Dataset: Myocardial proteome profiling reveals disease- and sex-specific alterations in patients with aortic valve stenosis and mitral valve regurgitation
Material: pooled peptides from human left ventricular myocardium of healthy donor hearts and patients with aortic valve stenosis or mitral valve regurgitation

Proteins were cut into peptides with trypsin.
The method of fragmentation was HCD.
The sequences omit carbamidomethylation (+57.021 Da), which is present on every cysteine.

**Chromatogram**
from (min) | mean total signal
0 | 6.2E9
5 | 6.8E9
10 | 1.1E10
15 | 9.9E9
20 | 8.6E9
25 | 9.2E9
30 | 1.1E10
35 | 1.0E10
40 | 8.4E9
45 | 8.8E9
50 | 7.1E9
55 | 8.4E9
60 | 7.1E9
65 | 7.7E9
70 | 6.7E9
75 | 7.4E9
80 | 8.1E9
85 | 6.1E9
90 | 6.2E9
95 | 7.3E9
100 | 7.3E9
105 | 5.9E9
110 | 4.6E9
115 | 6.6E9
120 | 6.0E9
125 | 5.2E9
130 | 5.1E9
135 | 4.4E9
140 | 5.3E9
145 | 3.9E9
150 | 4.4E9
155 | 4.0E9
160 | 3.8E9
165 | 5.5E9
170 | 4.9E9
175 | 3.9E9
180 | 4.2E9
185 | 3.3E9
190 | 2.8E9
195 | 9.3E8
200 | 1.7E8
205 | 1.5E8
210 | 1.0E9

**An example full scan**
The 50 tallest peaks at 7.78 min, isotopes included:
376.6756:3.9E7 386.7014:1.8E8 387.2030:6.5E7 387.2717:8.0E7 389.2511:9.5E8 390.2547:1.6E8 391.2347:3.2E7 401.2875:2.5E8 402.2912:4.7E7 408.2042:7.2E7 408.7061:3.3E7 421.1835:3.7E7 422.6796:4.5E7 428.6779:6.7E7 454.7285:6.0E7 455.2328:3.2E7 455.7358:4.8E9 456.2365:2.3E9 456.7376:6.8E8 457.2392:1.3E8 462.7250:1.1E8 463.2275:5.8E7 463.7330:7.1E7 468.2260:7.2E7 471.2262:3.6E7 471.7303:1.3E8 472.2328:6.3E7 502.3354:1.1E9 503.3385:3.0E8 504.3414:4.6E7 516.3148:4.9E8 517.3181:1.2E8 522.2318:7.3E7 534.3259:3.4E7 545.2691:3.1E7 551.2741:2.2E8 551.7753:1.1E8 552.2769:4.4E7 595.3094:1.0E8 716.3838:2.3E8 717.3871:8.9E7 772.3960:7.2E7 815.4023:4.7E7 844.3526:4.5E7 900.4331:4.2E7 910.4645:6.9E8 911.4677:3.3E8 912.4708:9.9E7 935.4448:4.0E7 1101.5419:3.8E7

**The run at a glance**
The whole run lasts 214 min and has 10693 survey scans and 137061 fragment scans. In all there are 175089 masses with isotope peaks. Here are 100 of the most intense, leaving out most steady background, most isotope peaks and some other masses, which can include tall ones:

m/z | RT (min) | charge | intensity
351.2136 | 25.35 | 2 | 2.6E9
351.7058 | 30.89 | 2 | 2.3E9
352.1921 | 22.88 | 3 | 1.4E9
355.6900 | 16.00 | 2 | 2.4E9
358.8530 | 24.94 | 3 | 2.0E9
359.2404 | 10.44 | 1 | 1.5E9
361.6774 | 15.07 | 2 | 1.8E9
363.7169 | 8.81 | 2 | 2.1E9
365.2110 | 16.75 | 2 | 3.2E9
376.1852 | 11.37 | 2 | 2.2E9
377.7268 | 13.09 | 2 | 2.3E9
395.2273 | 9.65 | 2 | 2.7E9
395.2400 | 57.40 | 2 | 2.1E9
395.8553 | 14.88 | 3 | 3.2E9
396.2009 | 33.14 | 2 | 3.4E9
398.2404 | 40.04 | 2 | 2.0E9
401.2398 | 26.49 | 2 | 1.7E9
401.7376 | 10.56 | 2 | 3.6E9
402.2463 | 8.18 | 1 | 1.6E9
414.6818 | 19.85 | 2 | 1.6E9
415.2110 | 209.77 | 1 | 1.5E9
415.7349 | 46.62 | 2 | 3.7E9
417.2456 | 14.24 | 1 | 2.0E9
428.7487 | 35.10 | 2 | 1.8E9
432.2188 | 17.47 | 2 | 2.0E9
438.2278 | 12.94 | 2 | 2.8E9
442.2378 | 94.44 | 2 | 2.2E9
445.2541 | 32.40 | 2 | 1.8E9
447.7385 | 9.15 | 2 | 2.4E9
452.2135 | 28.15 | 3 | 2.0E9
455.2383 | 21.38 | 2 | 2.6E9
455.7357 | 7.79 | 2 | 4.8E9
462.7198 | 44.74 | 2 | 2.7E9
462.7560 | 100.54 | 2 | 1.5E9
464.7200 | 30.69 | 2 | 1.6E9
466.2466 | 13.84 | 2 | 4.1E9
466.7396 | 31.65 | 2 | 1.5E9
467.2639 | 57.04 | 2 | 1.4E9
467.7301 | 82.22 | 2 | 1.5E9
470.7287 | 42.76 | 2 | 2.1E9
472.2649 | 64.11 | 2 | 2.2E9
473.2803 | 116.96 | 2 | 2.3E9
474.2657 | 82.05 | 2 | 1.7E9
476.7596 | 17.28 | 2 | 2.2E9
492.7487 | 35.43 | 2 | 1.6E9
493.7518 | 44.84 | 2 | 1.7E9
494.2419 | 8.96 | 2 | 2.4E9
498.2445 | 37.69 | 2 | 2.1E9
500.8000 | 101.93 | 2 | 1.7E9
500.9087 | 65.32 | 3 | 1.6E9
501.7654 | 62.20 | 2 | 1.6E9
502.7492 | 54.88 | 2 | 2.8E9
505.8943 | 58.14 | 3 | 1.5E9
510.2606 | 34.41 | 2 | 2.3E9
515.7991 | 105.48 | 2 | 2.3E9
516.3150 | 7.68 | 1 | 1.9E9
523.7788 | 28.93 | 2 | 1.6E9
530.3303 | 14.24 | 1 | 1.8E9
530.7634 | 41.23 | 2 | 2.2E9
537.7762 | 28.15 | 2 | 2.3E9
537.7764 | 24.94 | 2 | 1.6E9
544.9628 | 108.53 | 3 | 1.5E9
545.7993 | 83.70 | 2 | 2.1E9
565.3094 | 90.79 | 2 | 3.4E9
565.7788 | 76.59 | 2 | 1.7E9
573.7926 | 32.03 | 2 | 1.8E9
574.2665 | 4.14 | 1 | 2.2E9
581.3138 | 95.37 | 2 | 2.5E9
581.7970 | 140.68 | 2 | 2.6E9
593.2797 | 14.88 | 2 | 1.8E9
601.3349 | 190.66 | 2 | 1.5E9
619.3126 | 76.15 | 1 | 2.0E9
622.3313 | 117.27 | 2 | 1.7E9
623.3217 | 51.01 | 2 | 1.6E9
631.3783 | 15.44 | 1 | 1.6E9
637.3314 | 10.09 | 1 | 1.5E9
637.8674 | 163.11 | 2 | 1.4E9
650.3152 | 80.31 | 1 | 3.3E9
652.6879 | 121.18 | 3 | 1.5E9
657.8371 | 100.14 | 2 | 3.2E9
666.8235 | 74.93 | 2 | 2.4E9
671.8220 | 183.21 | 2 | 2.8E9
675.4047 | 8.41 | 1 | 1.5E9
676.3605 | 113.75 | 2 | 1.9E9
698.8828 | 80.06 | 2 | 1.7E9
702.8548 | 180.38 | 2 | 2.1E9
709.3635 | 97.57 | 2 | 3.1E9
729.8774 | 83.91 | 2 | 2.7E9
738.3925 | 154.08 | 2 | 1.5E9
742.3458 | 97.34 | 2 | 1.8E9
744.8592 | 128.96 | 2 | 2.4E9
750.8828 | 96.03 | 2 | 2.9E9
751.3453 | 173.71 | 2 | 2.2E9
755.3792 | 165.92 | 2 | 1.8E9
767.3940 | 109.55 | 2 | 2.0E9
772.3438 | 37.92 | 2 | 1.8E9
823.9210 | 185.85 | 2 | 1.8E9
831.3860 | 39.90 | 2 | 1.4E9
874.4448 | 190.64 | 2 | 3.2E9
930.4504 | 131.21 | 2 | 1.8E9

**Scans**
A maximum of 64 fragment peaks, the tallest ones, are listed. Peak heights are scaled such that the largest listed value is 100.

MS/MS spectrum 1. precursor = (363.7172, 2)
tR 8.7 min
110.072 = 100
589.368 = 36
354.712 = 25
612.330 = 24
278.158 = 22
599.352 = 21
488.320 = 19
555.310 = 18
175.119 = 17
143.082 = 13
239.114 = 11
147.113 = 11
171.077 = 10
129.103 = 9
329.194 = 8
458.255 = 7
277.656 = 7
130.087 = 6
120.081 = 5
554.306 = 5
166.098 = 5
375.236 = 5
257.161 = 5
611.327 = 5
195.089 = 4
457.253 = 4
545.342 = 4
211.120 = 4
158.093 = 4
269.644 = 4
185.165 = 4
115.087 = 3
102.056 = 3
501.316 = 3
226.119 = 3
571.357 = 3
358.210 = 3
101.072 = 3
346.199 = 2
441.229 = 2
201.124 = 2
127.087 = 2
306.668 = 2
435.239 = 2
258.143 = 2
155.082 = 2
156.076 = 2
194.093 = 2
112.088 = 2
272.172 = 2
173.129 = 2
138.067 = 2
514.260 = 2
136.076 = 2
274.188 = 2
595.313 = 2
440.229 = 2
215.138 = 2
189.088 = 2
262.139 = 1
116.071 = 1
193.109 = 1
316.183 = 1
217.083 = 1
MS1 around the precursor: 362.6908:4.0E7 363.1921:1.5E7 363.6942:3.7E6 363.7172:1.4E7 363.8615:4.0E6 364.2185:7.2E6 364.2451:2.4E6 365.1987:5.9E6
Call: GAPGLGVR, 85%
Source protein: Polycystin family receptor for egg jelly (PKDREJ, Q9NTG1)
Ion assignments: 354.712: precursor-H2O²⁺ | 175.119: y1 | 257.161: y2-NH3 | 158.093: y1-NH3 | 501.316: y5 | 226.119: b3 | 101.072: a2 | 435.239: b6-H2O | 112.088: immonium R-NH3 | 274.188: y2

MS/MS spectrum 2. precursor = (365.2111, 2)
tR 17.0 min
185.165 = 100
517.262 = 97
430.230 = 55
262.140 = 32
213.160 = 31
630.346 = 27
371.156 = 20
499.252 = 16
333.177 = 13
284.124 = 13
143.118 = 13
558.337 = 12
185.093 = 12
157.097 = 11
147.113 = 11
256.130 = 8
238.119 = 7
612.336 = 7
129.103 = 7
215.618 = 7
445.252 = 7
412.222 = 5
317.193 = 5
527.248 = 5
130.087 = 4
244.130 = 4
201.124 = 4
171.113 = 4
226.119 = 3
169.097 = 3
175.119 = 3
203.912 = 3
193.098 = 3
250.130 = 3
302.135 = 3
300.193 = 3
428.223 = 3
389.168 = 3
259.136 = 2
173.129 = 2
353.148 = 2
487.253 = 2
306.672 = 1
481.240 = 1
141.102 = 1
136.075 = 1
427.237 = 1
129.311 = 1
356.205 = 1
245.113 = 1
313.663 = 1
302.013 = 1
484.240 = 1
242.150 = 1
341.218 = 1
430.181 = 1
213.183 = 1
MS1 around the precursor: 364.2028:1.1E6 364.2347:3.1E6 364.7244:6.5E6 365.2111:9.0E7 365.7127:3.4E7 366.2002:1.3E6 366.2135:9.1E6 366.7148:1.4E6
Call: VLSPADK, 99%
Source protein: Hemoglobin subunit alpha (HBA1, P69905) (or a close relative)
Ion assignments: 185.165: a2 | 517.262: y5 | 430.230: y4 | 262.140: y2 | 213.160: b2 | 630.346: y6 | 371.156: internal-SPAD | 499.252: y5-H2O | 333.177: y3 | 284.124: internal-PAD | 185.093: internal-SP | 157.097: internal-SP-CO | 147.113: y1 | 256.130: internal-SPA | 238.119: internal-SPA-H2O | 612.336: y6-H2O | 129.103: y1-H2O | 215.618: y4²⁺ | 412.222: y4-H2O | 130.087: y1-NH3 | 244.130: y2-H2O | 201.124: internal-LS | 169.097: internal-PA | 250.130: y5-H2O²⁺ | 300.193: b3 | 259.136: y5²⁺ | 173.129: internal-LS-CO | 306.672: y6-H2O²⁺ | 141.102: internal-PA-CO | 356.205: precursor-H2O²⁺ | 245.113: y2-NH3

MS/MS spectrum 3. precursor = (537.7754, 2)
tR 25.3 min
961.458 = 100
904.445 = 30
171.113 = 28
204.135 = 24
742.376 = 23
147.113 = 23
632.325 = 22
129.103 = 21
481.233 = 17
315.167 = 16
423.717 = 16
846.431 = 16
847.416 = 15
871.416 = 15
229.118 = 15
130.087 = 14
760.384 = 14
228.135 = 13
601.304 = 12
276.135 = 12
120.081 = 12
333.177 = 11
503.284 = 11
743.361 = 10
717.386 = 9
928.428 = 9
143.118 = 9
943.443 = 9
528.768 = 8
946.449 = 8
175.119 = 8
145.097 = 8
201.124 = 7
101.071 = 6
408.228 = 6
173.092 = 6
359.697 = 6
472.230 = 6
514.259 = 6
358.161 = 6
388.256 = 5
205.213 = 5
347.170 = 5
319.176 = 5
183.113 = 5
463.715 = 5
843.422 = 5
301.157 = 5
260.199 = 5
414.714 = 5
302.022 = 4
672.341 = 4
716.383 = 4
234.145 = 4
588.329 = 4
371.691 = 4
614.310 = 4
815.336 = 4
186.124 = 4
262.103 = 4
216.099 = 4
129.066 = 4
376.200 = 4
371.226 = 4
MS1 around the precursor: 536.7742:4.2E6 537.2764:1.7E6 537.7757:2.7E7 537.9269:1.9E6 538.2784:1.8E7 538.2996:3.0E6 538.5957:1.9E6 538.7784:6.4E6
Call: LGGSQEDQIK, 99%
Source protein: Transaldolase (TALDO1, P37837)
Ion assignments: 961.458: y9 | 904.445: y8 | 171.113: b2 | 742.376: y6-H2O | 147.113: y1 | 632.325: y5 | 129.103: y1-H2O | 481.233: y9²⁺ | 315.167: b4 | 847.416: y7 | 130.087: y1-NH3 | 760.384: y6 | 228.135: b3 | 503.284: y4 | 743.361: y6-NH3 | 143.118: a2 | 943.443: y9-H2O | 528.768: precursor-H2O²⁺ | 101.071: immonium Q | 472.230: y9-H2O²⁺ | 388.256: y3 | 260.199: y2 | 371.691: y6-H2O²⁺ | 614.310: y5-H2O | 216.099: internal-SQ | 371.226: y3-NH3
Likely co-fragmented peptide: LDELRDEGK, 2+, precursor 537.77. Ions: 204.135: y2 | 229.118: b2 | 333.177: y3 | 358.161: b3 | 717.386: y6 | 846.431: y7 | 871.416: b7

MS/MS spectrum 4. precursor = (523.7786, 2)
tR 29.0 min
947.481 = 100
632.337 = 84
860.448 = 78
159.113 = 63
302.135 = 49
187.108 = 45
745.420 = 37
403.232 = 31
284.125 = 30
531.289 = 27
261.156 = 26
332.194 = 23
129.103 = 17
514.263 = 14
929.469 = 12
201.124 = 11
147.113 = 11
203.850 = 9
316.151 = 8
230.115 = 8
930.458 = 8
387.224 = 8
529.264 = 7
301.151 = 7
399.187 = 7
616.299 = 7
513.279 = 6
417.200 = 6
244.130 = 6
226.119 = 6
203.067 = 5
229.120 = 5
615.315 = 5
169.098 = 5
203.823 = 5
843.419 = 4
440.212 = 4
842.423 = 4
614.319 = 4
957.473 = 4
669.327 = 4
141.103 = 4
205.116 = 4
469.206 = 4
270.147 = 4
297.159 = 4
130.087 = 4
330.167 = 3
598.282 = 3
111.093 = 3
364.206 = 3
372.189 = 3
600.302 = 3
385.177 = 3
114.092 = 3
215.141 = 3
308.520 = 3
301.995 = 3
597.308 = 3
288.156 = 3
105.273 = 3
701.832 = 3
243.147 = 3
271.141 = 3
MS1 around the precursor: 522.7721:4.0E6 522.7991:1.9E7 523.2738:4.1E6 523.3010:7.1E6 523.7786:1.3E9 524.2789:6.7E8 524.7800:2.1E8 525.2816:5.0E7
Call: VSDLTQAANK, 99%
Source protein: Desmin (DES, P17661)
Ion assignments: 947.481: y9 | 632.337: y6 | 860.448: y8 | 159.113: a2 | 302.135: b3 | 187.108: b2 | 745.420: y7 | 403.232: y4 | 284.125: b3-H2O | 531.289: y5 | 261.156: y2 | 332.194: y3 | 129.103: y1-H2O | 514.263: y5-NH3 | 929.469: y9-H2O | 201.124: internal-DL-CO | 147.113: y1 | 316.151: internal-SDL | 230.115: internal-TQ | 930.458: y9-NH3 | 301.151: internal-TQA | 417.200: internal-SDLT | 244.130: y2-NH3 | 203.067: internal-SD | 229.120: internal-DL | 615.315: y6-NH3 | 169.098: b2-H2O | 843.419: y8-NH3 | 130.087: y1-NH3 | 330.167: internal-DLT | 364.206: y7-H2O²⁺ | 372.189: internal-TQAA | 215.141: internal-LT | 243.147: y2-H2O | 271.141: internal-QAA

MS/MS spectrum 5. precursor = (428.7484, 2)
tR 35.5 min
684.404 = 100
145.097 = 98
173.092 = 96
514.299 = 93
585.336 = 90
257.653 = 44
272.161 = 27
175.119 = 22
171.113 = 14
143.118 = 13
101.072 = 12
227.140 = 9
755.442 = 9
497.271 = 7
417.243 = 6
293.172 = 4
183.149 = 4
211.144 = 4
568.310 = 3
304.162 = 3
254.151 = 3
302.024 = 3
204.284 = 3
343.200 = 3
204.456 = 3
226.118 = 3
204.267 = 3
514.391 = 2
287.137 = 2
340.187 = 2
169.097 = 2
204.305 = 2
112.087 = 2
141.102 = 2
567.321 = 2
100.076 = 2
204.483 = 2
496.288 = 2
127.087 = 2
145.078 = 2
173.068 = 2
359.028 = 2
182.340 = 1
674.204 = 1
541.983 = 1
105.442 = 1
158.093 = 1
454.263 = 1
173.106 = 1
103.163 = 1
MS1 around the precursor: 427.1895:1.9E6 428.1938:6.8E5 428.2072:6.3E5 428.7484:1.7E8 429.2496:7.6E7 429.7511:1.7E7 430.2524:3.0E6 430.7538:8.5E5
Call: TAVAPIER, 99%
Source protein: ADP/ATP translocase 1 (SLC25A4, P12235) (or a close relative)
Ion assignments: 684.404: y6 | 145.097: a2 | 173.092: b2 | 514.299: y4 | 585.336: y5 | 257.653: y4²⁺ | 272.161: b3 | 175.119: y1 | 171.113: internal-AV | 143.118: internal-AV-CO | 755.442: y7 | 497.271: y4-NH3 | 417.243: y3 | 293.172: y5²⁺ | 183.149: internal-PI-CO | 211.144: internal-PI | 568.310: y5-NH3 | 304.162: y2 | 254.151: b3-H2O | 343.200: b4 | 287.137: y2-NH3 | 340.187: internal-PIE | 169.097: internal-AP | 112.087: immonium R-NH3 | 141.102: internal-AP-CO | 567.321: y5-H2O | 496.288: y4-H2O | 158.093: y1-NH3

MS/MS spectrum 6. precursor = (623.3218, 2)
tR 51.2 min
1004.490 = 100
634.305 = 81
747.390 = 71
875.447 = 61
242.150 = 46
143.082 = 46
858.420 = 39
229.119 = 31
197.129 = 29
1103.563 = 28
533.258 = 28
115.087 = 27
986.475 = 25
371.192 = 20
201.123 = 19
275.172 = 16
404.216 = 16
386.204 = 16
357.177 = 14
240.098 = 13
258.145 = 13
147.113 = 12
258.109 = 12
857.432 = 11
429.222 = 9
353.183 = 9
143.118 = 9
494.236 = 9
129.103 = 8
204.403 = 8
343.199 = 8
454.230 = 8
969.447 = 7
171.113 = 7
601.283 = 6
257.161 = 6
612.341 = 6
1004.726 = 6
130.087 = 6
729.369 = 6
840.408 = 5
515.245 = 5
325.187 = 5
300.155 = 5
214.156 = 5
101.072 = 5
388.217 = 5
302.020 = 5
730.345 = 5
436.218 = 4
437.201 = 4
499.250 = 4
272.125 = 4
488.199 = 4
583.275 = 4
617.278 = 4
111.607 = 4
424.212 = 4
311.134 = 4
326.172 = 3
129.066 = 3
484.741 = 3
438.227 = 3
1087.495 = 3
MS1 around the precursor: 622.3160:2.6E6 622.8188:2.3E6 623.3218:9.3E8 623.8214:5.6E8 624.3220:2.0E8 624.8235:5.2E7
Call: AAVEQLTEEQK, 99%
Source protein: Troponin C, slow skeletal and cardiac muscles (TNNC1, P63316)
Ion assignments: 1004.490: y8 | 634.305: y5 | 747.390: y6 | 875.447: y7 | 242.150: b3 | 143.082: b2 | 858.420: y7-NH3 | 229.119: internal-VE | 1103.563: y9 | 533.258: y4 | 115.087: a2 | 986.475: y8-H2O | 371.192: b4 | 201.123: internal-VE-CO | 275.172: y2 | 404.216: y3 | 386.204: y3-H2O | 357.177: internal-VEQ | 240.098: internal-EQ-H2O | 258.145: y2-NH3 | 147.113: y1 | 258.109: internal-EQ | 857.432: y7-H2O | 429.222: y7-H2O²⁺ | 353.183: b4-H2O | 143.118: internal-AV-CO | 494.236: y8-NH3²⁺ | 129.103: y1-H2O | 343.199: a4 | 171.113: internal-AV | 257.161: y2-H2O | 612.341: b6 | 130.087: y1-NH3 | 515.245: y4-H2O | 300.155: internal-AVE | 214.156: a3 | 101.072: immonium Q | 499.250: b5 | 488.199: internal-TEEQ | 617.278: y5-NH3 | 438.227: y7²⁺

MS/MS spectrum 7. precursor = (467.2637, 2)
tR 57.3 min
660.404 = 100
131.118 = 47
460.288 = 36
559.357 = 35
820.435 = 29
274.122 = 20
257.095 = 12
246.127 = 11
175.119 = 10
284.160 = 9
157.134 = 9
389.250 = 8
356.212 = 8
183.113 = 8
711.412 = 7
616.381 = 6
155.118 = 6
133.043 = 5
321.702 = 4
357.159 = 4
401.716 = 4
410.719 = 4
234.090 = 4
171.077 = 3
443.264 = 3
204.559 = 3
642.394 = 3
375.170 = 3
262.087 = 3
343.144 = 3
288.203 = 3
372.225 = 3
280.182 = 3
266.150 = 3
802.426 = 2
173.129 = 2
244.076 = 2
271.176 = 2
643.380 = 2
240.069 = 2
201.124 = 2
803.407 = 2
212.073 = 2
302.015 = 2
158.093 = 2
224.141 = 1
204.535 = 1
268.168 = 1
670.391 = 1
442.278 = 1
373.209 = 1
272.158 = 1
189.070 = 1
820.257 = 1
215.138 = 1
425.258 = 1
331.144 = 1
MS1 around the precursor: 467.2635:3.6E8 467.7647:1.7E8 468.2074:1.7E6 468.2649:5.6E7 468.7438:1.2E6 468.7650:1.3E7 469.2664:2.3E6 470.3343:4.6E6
Call: LCTVATLR, 99%
Source protein: Albumin (ALB, P02768)
Ion assignments: 660.404: y6 | 460.288: y4 | 559.357: y5 | 820.435: y7 | 274.122: b2 | 246.127: a2 | 175.119: y1 | 389.250: y3 | 183.113: internal-TV-H2O | 133.043: immonium C(cam) | 321.702: y6-H2O²⁺ | 357.159: b3-H2O | 401.716: y7-H2O²⁺ | 410.719: y7²⁺ | 234.090: internal-CT-CO | 443.264: y4-NH3 | 642.394: y6-H2O | 375.170: b3 | 262.087: internal-CT | 288.203: y2 | 372.225: y3-NH3 | 280.182: y5²⁺ | 802.426: y7-H2O | 173.129: internal-TV-CO | 244.076: internal-CT-H2O | 271.176: y2-NH3 | 643.380: y6-NH3 | 201.124: internal-TV | 803.407: y7-NH3 | 158.093: y1-NH3 | 442.278: y4-H2O | 373.209: internal-TVAT | 272.158: internal-TVA | 215.138: internal-TL

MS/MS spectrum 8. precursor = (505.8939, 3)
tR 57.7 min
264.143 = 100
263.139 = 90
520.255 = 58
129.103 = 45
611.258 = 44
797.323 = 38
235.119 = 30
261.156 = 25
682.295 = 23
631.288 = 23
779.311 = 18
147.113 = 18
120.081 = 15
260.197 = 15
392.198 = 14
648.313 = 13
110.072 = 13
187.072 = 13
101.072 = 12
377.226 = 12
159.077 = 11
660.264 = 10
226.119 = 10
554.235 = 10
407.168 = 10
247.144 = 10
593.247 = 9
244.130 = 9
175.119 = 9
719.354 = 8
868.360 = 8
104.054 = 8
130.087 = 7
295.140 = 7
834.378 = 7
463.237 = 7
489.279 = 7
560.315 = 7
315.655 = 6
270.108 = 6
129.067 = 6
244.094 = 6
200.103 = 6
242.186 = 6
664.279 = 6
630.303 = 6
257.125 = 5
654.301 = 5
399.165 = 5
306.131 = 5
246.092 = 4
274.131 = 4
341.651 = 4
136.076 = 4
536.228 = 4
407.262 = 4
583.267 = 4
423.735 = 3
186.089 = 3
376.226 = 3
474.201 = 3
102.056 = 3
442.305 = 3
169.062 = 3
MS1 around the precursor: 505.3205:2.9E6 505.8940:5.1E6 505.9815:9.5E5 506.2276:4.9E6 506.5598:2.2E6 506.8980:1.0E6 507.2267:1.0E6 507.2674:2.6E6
Call: HPGDFGADAQGAMNK, 99%
Source protein: Myoglobin (MB, P02144)
Ion assignments: 264.143: a3 | 520.255: y5 | 129.103: y1-H2O | 611.258: b6 | 797.323: b8 | 235.119: b2 | 261.156: y2 | 682.295: b7 | 631.288: y6-NH3 | 779.311: b8-H2O | 147.113: y1 | 120.081: immonium F | 392.198: y3 | 648.313: y6 | 110.072: immonium H | 187.072: internal-AD | 101.072: immonium Q | 159.077: internal-AD-CO | 554.235: b5 | 407.168: b4 | 593.247: b6-H2O | 244.130: y2-NH3 | 719.354: y7 | 868.360: b9 | 104.054: immonium M | 130.087: y1-NH3 | 834.378: y8 | 463.237: y4 | 270.108: internal-PGD | 129.067: internal-GA | 244.094: internal-GAD | 200.103: internal-AQ | 664.279: b7-H2O | 257.125: internal-AQG | 654.301: a7 | 399.165: b8²⁺ | 306.131: b6²⁺ | 246.092: internal-MN | 274.131: b3-H2O | 341.651: b7²⁺ | 536.228: b5-H2O | 583.267: a6 | 186.089: internal-QG | 474.201: internal-PGDFG

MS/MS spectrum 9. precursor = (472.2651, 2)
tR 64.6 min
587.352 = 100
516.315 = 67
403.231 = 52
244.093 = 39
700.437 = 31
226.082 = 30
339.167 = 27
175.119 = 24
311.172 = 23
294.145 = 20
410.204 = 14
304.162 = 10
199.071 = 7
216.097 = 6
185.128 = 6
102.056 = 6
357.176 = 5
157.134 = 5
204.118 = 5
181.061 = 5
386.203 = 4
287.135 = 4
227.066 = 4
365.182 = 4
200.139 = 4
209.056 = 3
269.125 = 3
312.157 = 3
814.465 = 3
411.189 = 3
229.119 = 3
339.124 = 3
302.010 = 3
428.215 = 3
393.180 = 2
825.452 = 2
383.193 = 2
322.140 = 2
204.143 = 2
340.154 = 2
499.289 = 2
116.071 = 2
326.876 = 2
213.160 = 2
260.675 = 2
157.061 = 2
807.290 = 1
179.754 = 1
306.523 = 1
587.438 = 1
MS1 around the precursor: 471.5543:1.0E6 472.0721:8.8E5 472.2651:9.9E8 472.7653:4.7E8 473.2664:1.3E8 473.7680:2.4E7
Call: ENIAIVER, 99%
Source protein: Myosin-7 (MYH7, P12883) (or a close relative)
Ion assignments: 587.352: y5 | 516.315: y4 | 403.231: y3 | 244.093: b2 | 700.437: y6 | 226.082: b2-H2O | 339.167: b3-H2O | 175.119: y1 | 410.204: b4-H2O | 304.162: y2 | 216.097: a2 | 185.128: internal-IA | 102.056: a1 | 357.176: b3 | 157.134: internal-IA-CO | 386.203: y3-NH3 | 287.135: y2-NH3 | 227.066: b2-NH3 | 411.189: b4-NH3 | 229.119: internal-VE | 428.215: b4 | 340.154: b3-NH3 | 499.289: y4-NH3 | 213.160: internal-IV

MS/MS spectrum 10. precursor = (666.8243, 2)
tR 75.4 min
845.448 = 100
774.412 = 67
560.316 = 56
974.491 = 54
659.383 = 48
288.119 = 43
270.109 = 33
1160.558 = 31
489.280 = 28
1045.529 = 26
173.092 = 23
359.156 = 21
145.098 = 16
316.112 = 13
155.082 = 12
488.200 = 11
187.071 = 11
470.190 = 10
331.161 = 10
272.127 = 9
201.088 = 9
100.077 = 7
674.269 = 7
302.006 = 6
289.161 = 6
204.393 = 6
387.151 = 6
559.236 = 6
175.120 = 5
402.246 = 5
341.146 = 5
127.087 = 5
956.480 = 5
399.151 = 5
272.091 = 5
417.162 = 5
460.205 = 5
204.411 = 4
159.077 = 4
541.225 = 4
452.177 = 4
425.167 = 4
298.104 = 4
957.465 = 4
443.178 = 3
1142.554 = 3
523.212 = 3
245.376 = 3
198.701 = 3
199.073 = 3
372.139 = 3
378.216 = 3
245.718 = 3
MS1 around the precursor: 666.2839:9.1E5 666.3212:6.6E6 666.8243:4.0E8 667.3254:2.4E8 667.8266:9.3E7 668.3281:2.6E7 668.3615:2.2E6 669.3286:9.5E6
Call: ATDAEADVASLNR, 99%
Source protein: Tropomyosin alpha-1 chain (TPM1, P09493) (or a close relative)
Ion assignments: 845.448: y8 | 774.412: y7 | 560.316: y5 | 974.491: y9 | 659.383: y6 | 288.119: b3 | 270.109: b3-H2O | 1160.558: y11 | 489.280: y4 | 1045.529: y10 | 173.092: b2 | 359.156: b4 | 145.098: a2 | 316.112: internal-DAE | 155.082: b2-H2O | 488.200: b5 | 187.071: internal-DA | 470.190: b5-H2O | 331.161: a4 | 201.088: internal-AE | 674.269: b7 | 289.161: y2 | 387.151: internal-DAEA | 559.236: b6 | 175.120: y1 | 402.246: y3 | 341.146: b4-H2O | 956.480: y9-H2O | 417.162: internal-TDAE | 460.205: a5 | 159.077: internal-AS | 541.225: b6-H2O | 298.104: internal-DAE-H2O | 957.465: y9-NH3 | 1142.554: y11-H2O

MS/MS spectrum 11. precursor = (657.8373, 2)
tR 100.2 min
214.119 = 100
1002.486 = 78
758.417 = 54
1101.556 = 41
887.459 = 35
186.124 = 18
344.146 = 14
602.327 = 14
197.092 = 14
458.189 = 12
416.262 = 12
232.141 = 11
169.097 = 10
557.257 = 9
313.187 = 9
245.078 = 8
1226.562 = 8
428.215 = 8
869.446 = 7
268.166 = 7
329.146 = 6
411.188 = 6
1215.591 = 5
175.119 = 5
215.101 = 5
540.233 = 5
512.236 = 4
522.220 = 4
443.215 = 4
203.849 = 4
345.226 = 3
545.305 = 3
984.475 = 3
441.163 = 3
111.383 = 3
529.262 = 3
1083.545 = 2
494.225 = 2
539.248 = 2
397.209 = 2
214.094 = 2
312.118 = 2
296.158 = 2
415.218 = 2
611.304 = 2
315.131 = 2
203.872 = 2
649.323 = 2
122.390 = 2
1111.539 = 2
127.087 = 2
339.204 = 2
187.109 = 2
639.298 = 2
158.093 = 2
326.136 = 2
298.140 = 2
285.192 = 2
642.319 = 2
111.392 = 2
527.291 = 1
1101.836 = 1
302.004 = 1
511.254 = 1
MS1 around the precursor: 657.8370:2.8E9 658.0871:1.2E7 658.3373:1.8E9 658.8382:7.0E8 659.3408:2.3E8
Call: VNVDEVGGEALGR, 99%
Source protein: Hemoglobin subunit beta (HBB, P68871) (or a close relative)
Ion assignments: 214.119: b2 | 1002.486: y10 | 758.417: y8 | 1101.556: y11 | 887.459: y9 | 186.124: a2 | 344.146: internal-VDE | 602.327: y6 | 197.092: b2-NH3 | 458.189: internal-NVDE | 416.262: y4 | 232.141: y2 | 557.257: b5 | 313.187: b3 | 245.078: internal-DE | 428.215: b4 | 869.446: y9-H2O | 329.146: internal-NVD | 411.188: b4-NH3 | 1215.591: y12 | 175.119: y1 | 215.101: internal-VD | 540.233: b5-NH3 | 443.215: internal-VDEV | 345.226: y3 | 545.305: y5 | 984.475: y10-H2O | 529.262: a5 | 539.248: b5-H2O | 296.158: b3-NH3 | 315.131: internal-GGEA | 649.323: precursor-NH3²⁺ | 187.109: internal-VD-CO | 639.298: b6-NH3 | 158.093: y1-NH3 | 326.136: internal-VDE-H2O | 285.192: a3 | 642.319: y7-NH3 | 527.291: y5-H2O

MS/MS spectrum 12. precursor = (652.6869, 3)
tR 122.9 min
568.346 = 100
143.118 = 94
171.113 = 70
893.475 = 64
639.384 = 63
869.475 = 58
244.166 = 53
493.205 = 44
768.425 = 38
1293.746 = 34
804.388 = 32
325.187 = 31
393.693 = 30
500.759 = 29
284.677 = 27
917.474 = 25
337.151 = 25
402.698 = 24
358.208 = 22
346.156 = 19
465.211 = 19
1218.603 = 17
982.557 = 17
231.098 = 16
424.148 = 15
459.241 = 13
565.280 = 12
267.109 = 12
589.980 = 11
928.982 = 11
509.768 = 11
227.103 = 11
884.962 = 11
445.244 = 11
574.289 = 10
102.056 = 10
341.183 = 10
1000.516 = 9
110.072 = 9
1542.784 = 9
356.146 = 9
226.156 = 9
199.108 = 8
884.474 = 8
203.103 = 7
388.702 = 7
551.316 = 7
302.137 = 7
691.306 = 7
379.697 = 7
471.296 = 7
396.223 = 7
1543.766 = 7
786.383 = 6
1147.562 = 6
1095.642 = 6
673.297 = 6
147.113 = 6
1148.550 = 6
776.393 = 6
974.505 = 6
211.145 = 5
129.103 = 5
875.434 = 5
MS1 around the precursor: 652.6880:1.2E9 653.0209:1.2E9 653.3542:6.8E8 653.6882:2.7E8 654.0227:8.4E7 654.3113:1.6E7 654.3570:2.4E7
Call: VAPEEHPTLLTEAPLNPK, 99%
Source protein: Actin, alpha cardiac muscle 1 (ACTC1, P68032) (or a close relative)
Ion assignments: 568.346: y5 | 143.118: a2 | 171.113: b2 | 893.475: y16²⁺ | 639.384: y6 | 869.475: y8 | 244.166: y2 | 493.205: internal-PEEH | 768.425: y7 | 1293.746: y12 | 325.187: internal-PLN | 284.677: y5²⁺ | 358.208: y3 | 465.211: internal-EHPT | 982.557: y9 | 231.098: internal-TE | 267.109: internal-EH | 227.103: internal-PE | 884.962: y16-NH3²⁺ | 102.056: immonium E | 341.183: y3-NH3 | 110.072: immonium H | 356.146: internal-PEE | 226.156: y2-H2O | 199.108: internal-PT | 884.474: y16-H2O²⁺ | 203.103: internal-TE-CO | 551.316: y5-NH3 | 302.137: internal-TEA | 691.306: internal-PEEHPT | 471.296: y4 | 396.223: internal-APLN | 1095.642: y10 | 147.113: y1 | 211.145: internal-PL | 129.103: y1-H2O

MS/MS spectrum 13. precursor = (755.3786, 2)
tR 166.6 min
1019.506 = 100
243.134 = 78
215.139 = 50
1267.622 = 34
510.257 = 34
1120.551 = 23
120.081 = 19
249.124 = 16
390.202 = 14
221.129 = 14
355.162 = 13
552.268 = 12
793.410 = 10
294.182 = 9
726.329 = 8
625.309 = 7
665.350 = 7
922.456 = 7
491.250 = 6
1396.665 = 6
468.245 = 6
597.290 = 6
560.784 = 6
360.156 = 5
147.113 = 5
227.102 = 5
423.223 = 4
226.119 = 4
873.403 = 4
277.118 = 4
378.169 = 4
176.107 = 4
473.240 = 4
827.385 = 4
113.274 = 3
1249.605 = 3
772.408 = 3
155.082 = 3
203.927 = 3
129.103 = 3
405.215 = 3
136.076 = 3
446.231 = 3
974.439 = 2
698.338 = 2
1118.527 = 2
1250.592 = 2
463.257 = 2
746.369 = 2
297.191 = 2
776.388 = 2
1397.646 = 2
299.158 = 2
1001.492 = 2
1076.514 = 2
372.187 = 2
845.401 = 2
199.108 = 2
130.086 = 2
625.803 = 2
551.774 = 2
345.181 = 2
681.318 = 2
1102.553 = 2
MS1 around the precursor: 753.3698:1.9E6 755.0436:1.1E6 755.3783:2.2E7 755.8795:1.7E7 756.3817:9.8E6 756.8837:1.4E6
Call: IEFTPEQIEEFK, 99%
Source protein: Myosin light chain 3 (MYL3, P08590)
Ion assignments: 1019.506: y8 | 243.134: b2 | 215.139: a2 | 1267.622: y10 | 510.257: y8²⁺ | 1120.551: y9 | 120.081: immonium F | 249.124: internal-FT | 390.202: b3 | 221.129: internal-FT-CO | 355.162: internal-PEQ | 552.268: y4 | 793.410: y6 | 294.182: y2 | 726.329: internal-PEQIEE | 625.309: y10-H2O²⁺ | 665.350: y5 | 922.456: y7 | 491.250: b4 | 1396.665: y11 | 468.245: internal-PEQI | 597.290: internal-PEQIE | 560.784: y9²⁺ | 360.156: internal-EFT-H2O | 147.113: y1 | 227.102: internal-PE | 423.223: y3 | 277.118: internal-EF | 378.169: internal-EFT | 473.240: b4-H2O | 827.385: b7-H2O | 1249.605: y10-H2O | 129.103: y1-H2O | 405.215: y3-H2O | 1250.592: y10-NH3 | 463.257: a4 | 746.369: precursor-H2O²⁺ | 776.388: y6-NH3 | 1001.492: y8-H2O | 845.401: b7 | 199.108: internal-TP | 130.086: y1-NH3 | 625.803: y10-NH3²⁺ | 551.774: y9-H2O²⁺ | 1102.553: y9-H2O

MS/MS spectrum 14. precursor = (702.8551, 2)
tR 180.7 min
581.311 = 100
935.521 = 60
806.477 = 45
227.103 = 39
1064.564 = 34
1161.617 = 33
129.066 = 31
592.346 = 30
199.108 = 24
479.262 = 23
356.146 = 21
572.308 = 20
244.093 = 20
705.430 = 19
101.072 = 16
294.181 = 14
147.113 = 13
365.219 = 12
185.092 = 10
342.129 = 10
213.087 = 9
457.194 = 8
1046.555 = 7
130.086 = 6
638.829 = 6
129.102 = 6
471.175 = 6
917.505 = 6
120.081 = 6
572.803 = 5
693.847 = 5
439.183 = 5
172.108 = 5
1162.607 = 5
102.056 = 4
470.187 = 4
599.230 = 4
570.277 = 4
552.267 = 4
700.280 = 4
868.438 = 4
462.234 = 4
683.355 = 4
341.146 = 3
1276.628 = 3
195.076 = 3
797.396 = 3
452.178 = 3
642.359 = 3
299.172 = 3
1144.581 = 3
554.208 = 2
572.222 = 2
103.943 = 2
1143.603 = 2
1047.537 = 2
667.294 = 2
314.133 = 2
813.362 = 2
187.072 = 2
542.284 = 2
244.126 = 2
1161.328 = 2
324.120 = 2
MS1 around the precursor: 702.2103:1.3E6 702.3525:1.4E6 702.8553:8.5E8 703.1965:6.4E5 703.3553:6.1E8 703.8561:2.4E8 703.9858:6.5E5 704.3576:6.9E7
Call: GADPEETILNAFK, 99%
Source protein: Myosin regulatory light chain 2, ventricular/cardiac muscle isoform (MYL2, P10916)
Ion assignments: 581.311: y10²⁺ | 935.521: y8 | 806.477: y7 | 227.103: internal-PE | 1064.564: y9 | 1161.617: y10 | 129.066: b2 | 592.346: y5 | 199.108: internal-PE-CO | 479.262: y4 | 356.146: internal-PEE | 572.308: y10-H2O²⁺ | 244.093: b3 | 705.430: y6 | 101.072: a2 | 294.181: y2 | 147.113: y1 | 365.219: y3 | 185.092: internal-DP-CO | 342.129: internal-DPE | 213.087: internal-DP | 457.194: internal-PEET | 1046.555: y9-H2O | 130.086: y1-NH3 | 638.829: y11²⁺ | 129.102: y1-H2O | 471.175: internal-DPEE | 917.505: y8-H2O | 120.081: immonium F | 572.803: y10-NH3²⁺ | 693.847: precursor-H2O²⁺ | 102.056: immonium E | 470.187: b5 | 599.230: b6 | 570.277: internal-PEETI | 700.280: b7 | 462.234: y4-NH3 | 341.146: b4 | 452.178: b5-H2O | 299.172: internal-LNA | 1144.581: y10-NH3 | 1143.603: y10-H2O | 1047.537: y9-NH3 | 813.362: b8 | 187.072: internal-AD | 324.120: internal-DPE-H2O

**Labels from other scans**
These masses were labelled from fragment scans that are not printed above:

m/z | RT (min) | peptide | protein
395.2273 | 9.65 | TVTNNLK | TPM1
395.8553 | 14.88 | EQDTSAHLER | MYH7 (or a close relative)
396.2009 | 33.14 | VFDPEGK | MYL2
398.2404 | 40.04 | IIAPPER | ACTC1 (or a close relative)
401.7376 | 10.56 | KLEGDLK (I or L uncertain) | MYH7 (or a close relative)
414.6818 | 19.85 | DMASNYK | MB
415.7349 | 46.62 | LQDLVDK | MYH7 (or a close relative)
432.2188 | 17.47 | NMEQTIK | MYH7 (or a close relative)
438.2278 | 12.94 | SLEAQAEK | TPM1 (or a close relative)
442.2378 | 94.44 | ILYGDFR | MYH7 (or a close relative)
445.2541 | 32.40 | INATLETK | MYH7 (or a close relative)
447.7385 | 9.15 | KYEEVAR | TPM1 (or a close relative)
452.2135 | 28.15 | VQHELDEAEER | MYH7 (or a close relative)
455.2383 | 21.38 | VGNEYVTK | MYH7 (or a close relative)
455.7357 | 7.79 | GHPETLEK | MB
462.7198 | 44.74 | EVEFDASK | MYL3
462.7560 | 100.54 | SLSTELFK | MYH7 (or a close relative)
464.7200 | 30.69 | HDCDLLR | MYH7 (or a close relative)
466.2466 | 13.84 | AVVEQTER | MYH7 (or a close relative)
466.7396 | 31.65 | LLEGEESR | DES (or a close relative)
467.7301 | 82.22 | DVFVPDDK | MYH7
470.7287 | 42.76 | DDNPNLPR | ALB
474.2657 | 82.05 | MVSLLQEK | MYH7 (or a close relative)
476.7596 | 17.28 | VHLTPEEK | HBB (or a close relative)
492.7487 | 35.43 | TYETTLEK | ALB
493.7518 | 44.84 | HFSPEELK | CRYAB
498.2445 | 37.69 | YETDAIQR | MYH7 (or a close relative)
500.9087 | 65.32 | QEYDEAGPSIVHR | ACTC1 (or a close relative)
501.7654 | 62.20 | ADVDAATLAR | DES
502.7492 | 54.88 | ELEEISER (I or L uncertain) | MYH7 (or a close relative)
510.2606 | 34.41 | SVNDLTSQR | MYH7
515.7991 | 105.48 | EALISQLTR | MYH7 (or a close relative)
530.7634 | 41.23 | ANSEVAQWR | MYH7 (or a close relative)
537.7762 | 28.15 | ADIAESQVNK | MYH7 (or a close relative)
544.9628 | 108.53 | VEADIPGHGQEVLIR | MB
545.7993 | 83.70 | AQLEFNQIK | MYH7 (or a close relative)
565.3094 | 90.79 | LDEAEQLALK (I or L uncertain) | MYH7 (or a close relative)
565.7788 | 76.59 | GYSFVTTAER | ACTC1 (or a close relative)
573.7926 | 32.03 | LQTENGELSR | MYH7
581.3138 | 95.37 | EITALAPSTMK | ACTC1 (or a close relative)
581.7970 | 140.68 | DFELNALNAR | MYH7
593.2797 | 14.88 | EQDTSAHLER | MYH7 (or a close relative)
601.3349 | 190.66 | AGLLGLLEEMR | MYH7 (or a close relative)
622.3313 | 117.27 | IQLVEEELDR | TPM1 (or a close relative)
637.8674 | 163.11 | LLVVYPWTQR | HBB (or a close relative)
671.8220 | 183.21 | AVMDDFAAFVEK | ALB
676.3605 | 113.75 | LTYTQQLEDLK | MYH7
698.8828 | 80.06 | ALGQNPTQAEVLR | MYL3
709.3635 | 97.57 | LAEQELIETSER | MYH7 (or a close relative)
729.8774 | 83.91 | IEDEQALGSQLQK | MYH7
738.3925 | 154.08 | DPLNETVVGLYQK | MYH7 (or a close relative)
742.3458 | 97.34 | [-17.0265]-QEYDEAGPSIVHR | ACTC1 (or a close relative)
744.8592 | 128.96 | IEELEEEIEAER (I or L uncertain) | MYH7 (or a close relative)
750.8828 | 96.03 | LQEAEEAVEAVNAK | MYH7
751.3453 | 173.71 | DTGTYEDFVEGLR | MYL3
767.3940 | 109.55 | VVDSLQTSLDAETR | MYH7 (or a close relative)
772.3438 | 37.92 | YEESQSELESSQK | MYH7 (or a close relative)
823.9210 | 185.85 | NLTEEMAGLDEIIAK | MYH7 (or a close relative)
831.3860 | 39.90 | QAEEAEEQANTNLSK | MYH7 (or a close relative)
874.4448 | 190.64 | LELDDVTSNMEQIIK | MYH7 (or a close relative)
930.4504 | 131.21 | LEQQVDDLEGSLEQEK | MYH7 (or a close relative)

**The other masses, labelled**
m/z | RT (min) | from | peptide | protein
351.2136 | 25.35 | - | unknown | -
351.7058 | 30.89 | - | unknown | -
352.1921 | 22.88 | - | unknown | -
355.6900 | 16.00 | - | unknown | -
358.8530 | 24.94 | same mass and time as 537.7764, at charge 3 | LGGSQEDQIK | TALDO1
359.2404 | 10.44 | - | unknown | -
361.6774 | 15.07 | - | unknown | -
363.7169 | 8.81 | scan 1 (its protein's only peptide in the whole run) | GAPGLGVR | PKDREJ (rests on one peptide)
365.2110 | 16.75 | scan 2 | VLSPADK | HBA1 (or a close relative)
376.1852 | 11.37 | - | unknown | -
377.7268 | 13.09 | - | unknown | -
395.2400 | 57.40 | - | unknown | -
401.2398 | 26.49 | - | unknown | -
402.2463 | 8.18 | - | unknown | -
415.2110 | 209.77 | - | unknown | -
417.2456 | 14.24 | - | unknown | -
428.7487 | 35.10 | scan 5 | TAVAPIER | SLC25A4 (or a close relative)
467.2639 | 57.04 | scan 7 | LCTVATLR | ALB
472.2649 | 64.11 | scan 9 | ENIAIVER | MYH7 (or a close relative)
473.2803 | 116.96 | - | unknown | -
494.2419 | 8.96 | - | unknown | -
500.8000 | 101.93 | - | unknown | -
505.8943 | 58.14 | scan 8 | HPGDFGADAQGAMNK | MB
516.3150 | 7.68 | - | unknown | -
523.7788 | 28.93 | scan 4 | VSDLTQAANK | DES
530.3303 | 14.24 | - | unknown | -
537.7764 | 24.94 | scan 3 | LGGSQEDQIK | TALDO1
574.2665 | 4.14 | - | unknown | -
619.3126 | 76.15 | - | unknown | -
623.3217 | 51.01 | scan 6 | AAVEQLTEEQK | TNNC1
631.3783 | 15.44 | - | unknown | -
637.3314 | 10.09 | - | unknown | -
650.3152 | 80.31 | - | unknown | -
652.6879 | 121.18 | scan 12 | VAPEEHPTLLTEAPLNPK | ACTC1 (or a close relative)
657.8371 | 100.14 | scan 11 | VNVDEVGGEALGR | HBB (or a close relative)
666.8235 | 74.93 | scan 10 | ATDAEADVASLNR | TPM1 (or a close relative)
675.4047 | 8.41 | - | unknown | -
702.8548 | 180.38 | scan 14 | GADPEETILNAFK | MYL2
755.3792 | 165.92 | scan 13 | IEFTPEQIEEFK | MYL3

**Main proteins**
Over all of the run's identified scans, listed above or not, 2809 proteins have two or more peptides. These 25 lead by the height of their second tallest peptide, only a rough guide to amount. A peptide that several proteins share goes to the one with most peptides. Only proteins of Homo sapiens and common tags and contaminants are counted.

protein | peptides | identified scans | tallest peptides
Myosin-7 (MYH7, P12883) | 462 | 2040 | 4.1E9 3.7E9 3.6E9
Actin, alpha cardiac muscle 1 (ACTC1, P68032) (or a close relative) | 124 | 502 | 5.3E9 3.1E9 2.7E9
Tropomyosin alpha-1 chain (TPM1, P09493) | 40 | 159 | 2.8E9 2.7E9 2.4E9
Myosin light chain 3 (MYL3, P08590) | 43 | 230 | 2.7E9 2.4E9 2.2E9
Hemoglobin subunit beta (HBB, P68871) | 40 | 177 | 3.2E9 2.2E9 1.4E9
Albumin (ALB, P02768) | 135 | 393 | 2.8E9 2.1E9 1.7E9
Myosin regulatory light chain 2, ventricular/cardiac muscle isoform (MYL2, P10916) | 43 | 216 | 3.4E9 2.1E9 1.4E9
Desmin (DES, P17661) | 68 | 205 | 1.6E9 1.6E9 1.5E9
Myoglobin (MB, P02144) | 45 | 185 | 4.8E9 1.6E9 1.5E9
ADP/ATP translocase 1 (SLC25A4, P12235) | 38 | 127 | 1.8E9 1.4E9 1.2E9
Hemoglobin subunit alpha (HBA1, P69905) | 53 | 180 | 3.2E9 1.2E9 1.2E9
Troponin T, cardiac muscle (TNNT2, P45379) | 33 | 100 | 1.1E9 1.0E9 7.8E8
Alpha-actinin-2 (ACTN2, P35609) | 136 | 421 | 9.2E8 8.4E8 8.0E8
ATP synthase F(1) complex subunit alpha, mitochondrial (ATP5F1A, P25705) | 58 | 162 | 1.4E9 8.4E8 8.3E8
Isocitrate dehydrogenase [NADP], mitochondrial (IDH2, P48735) | 45 | 115 | 9.7E8 8.4E8 6.6E8
Troponin I, cardiac muscle (TNNI3, P19429) | 16 | 66 | 9.8E8 8.4E8 6.2E8
ATP synthase F(1) complex subunit beta, mitochondrial (ATP5F1B, P06576) | 69 | 206 | 8.9E8 8.2E8 7.8E8
Creatine kinase M-type (CKM, P06732) | 44 | 145 | 1.2E9 7.9E8 7.2E8
Creatine kinase S-type, mitochondrial (CKMT2, P17540) | 49 | 158 | 1.1E9 7.8E8 5.9E8
Troponin C, slow skeletal and cardiac muscles (TNNC1, P63316) | 14 | 46 | 1.6E9 7.8E8 6.0E8
Alpha-crystallin B chain (CRYAB, P02511) | 34 | 111 | 1.7E9 7.7E8 6.8E8
Trypsin (P00761, Sus scrofa), a common contaminant | 18 | 56 | 1.4E9 7.2E8 5.5E8
Fatty acid-binding protein, heart (FABP3, P05413) | 25 | 85 | 7.3E8 7.1E8 6.9E8
Malate dehydrogenase, cytoplasmic (MDH1, P40925) | 21 | 46 | 8.9E8 6.7E8 4.5E8
Aspartate aminotransferase, mitochondrial (GOT2, P00505) | 49 | 118 | 7.1E8 6.6E8 5.9E8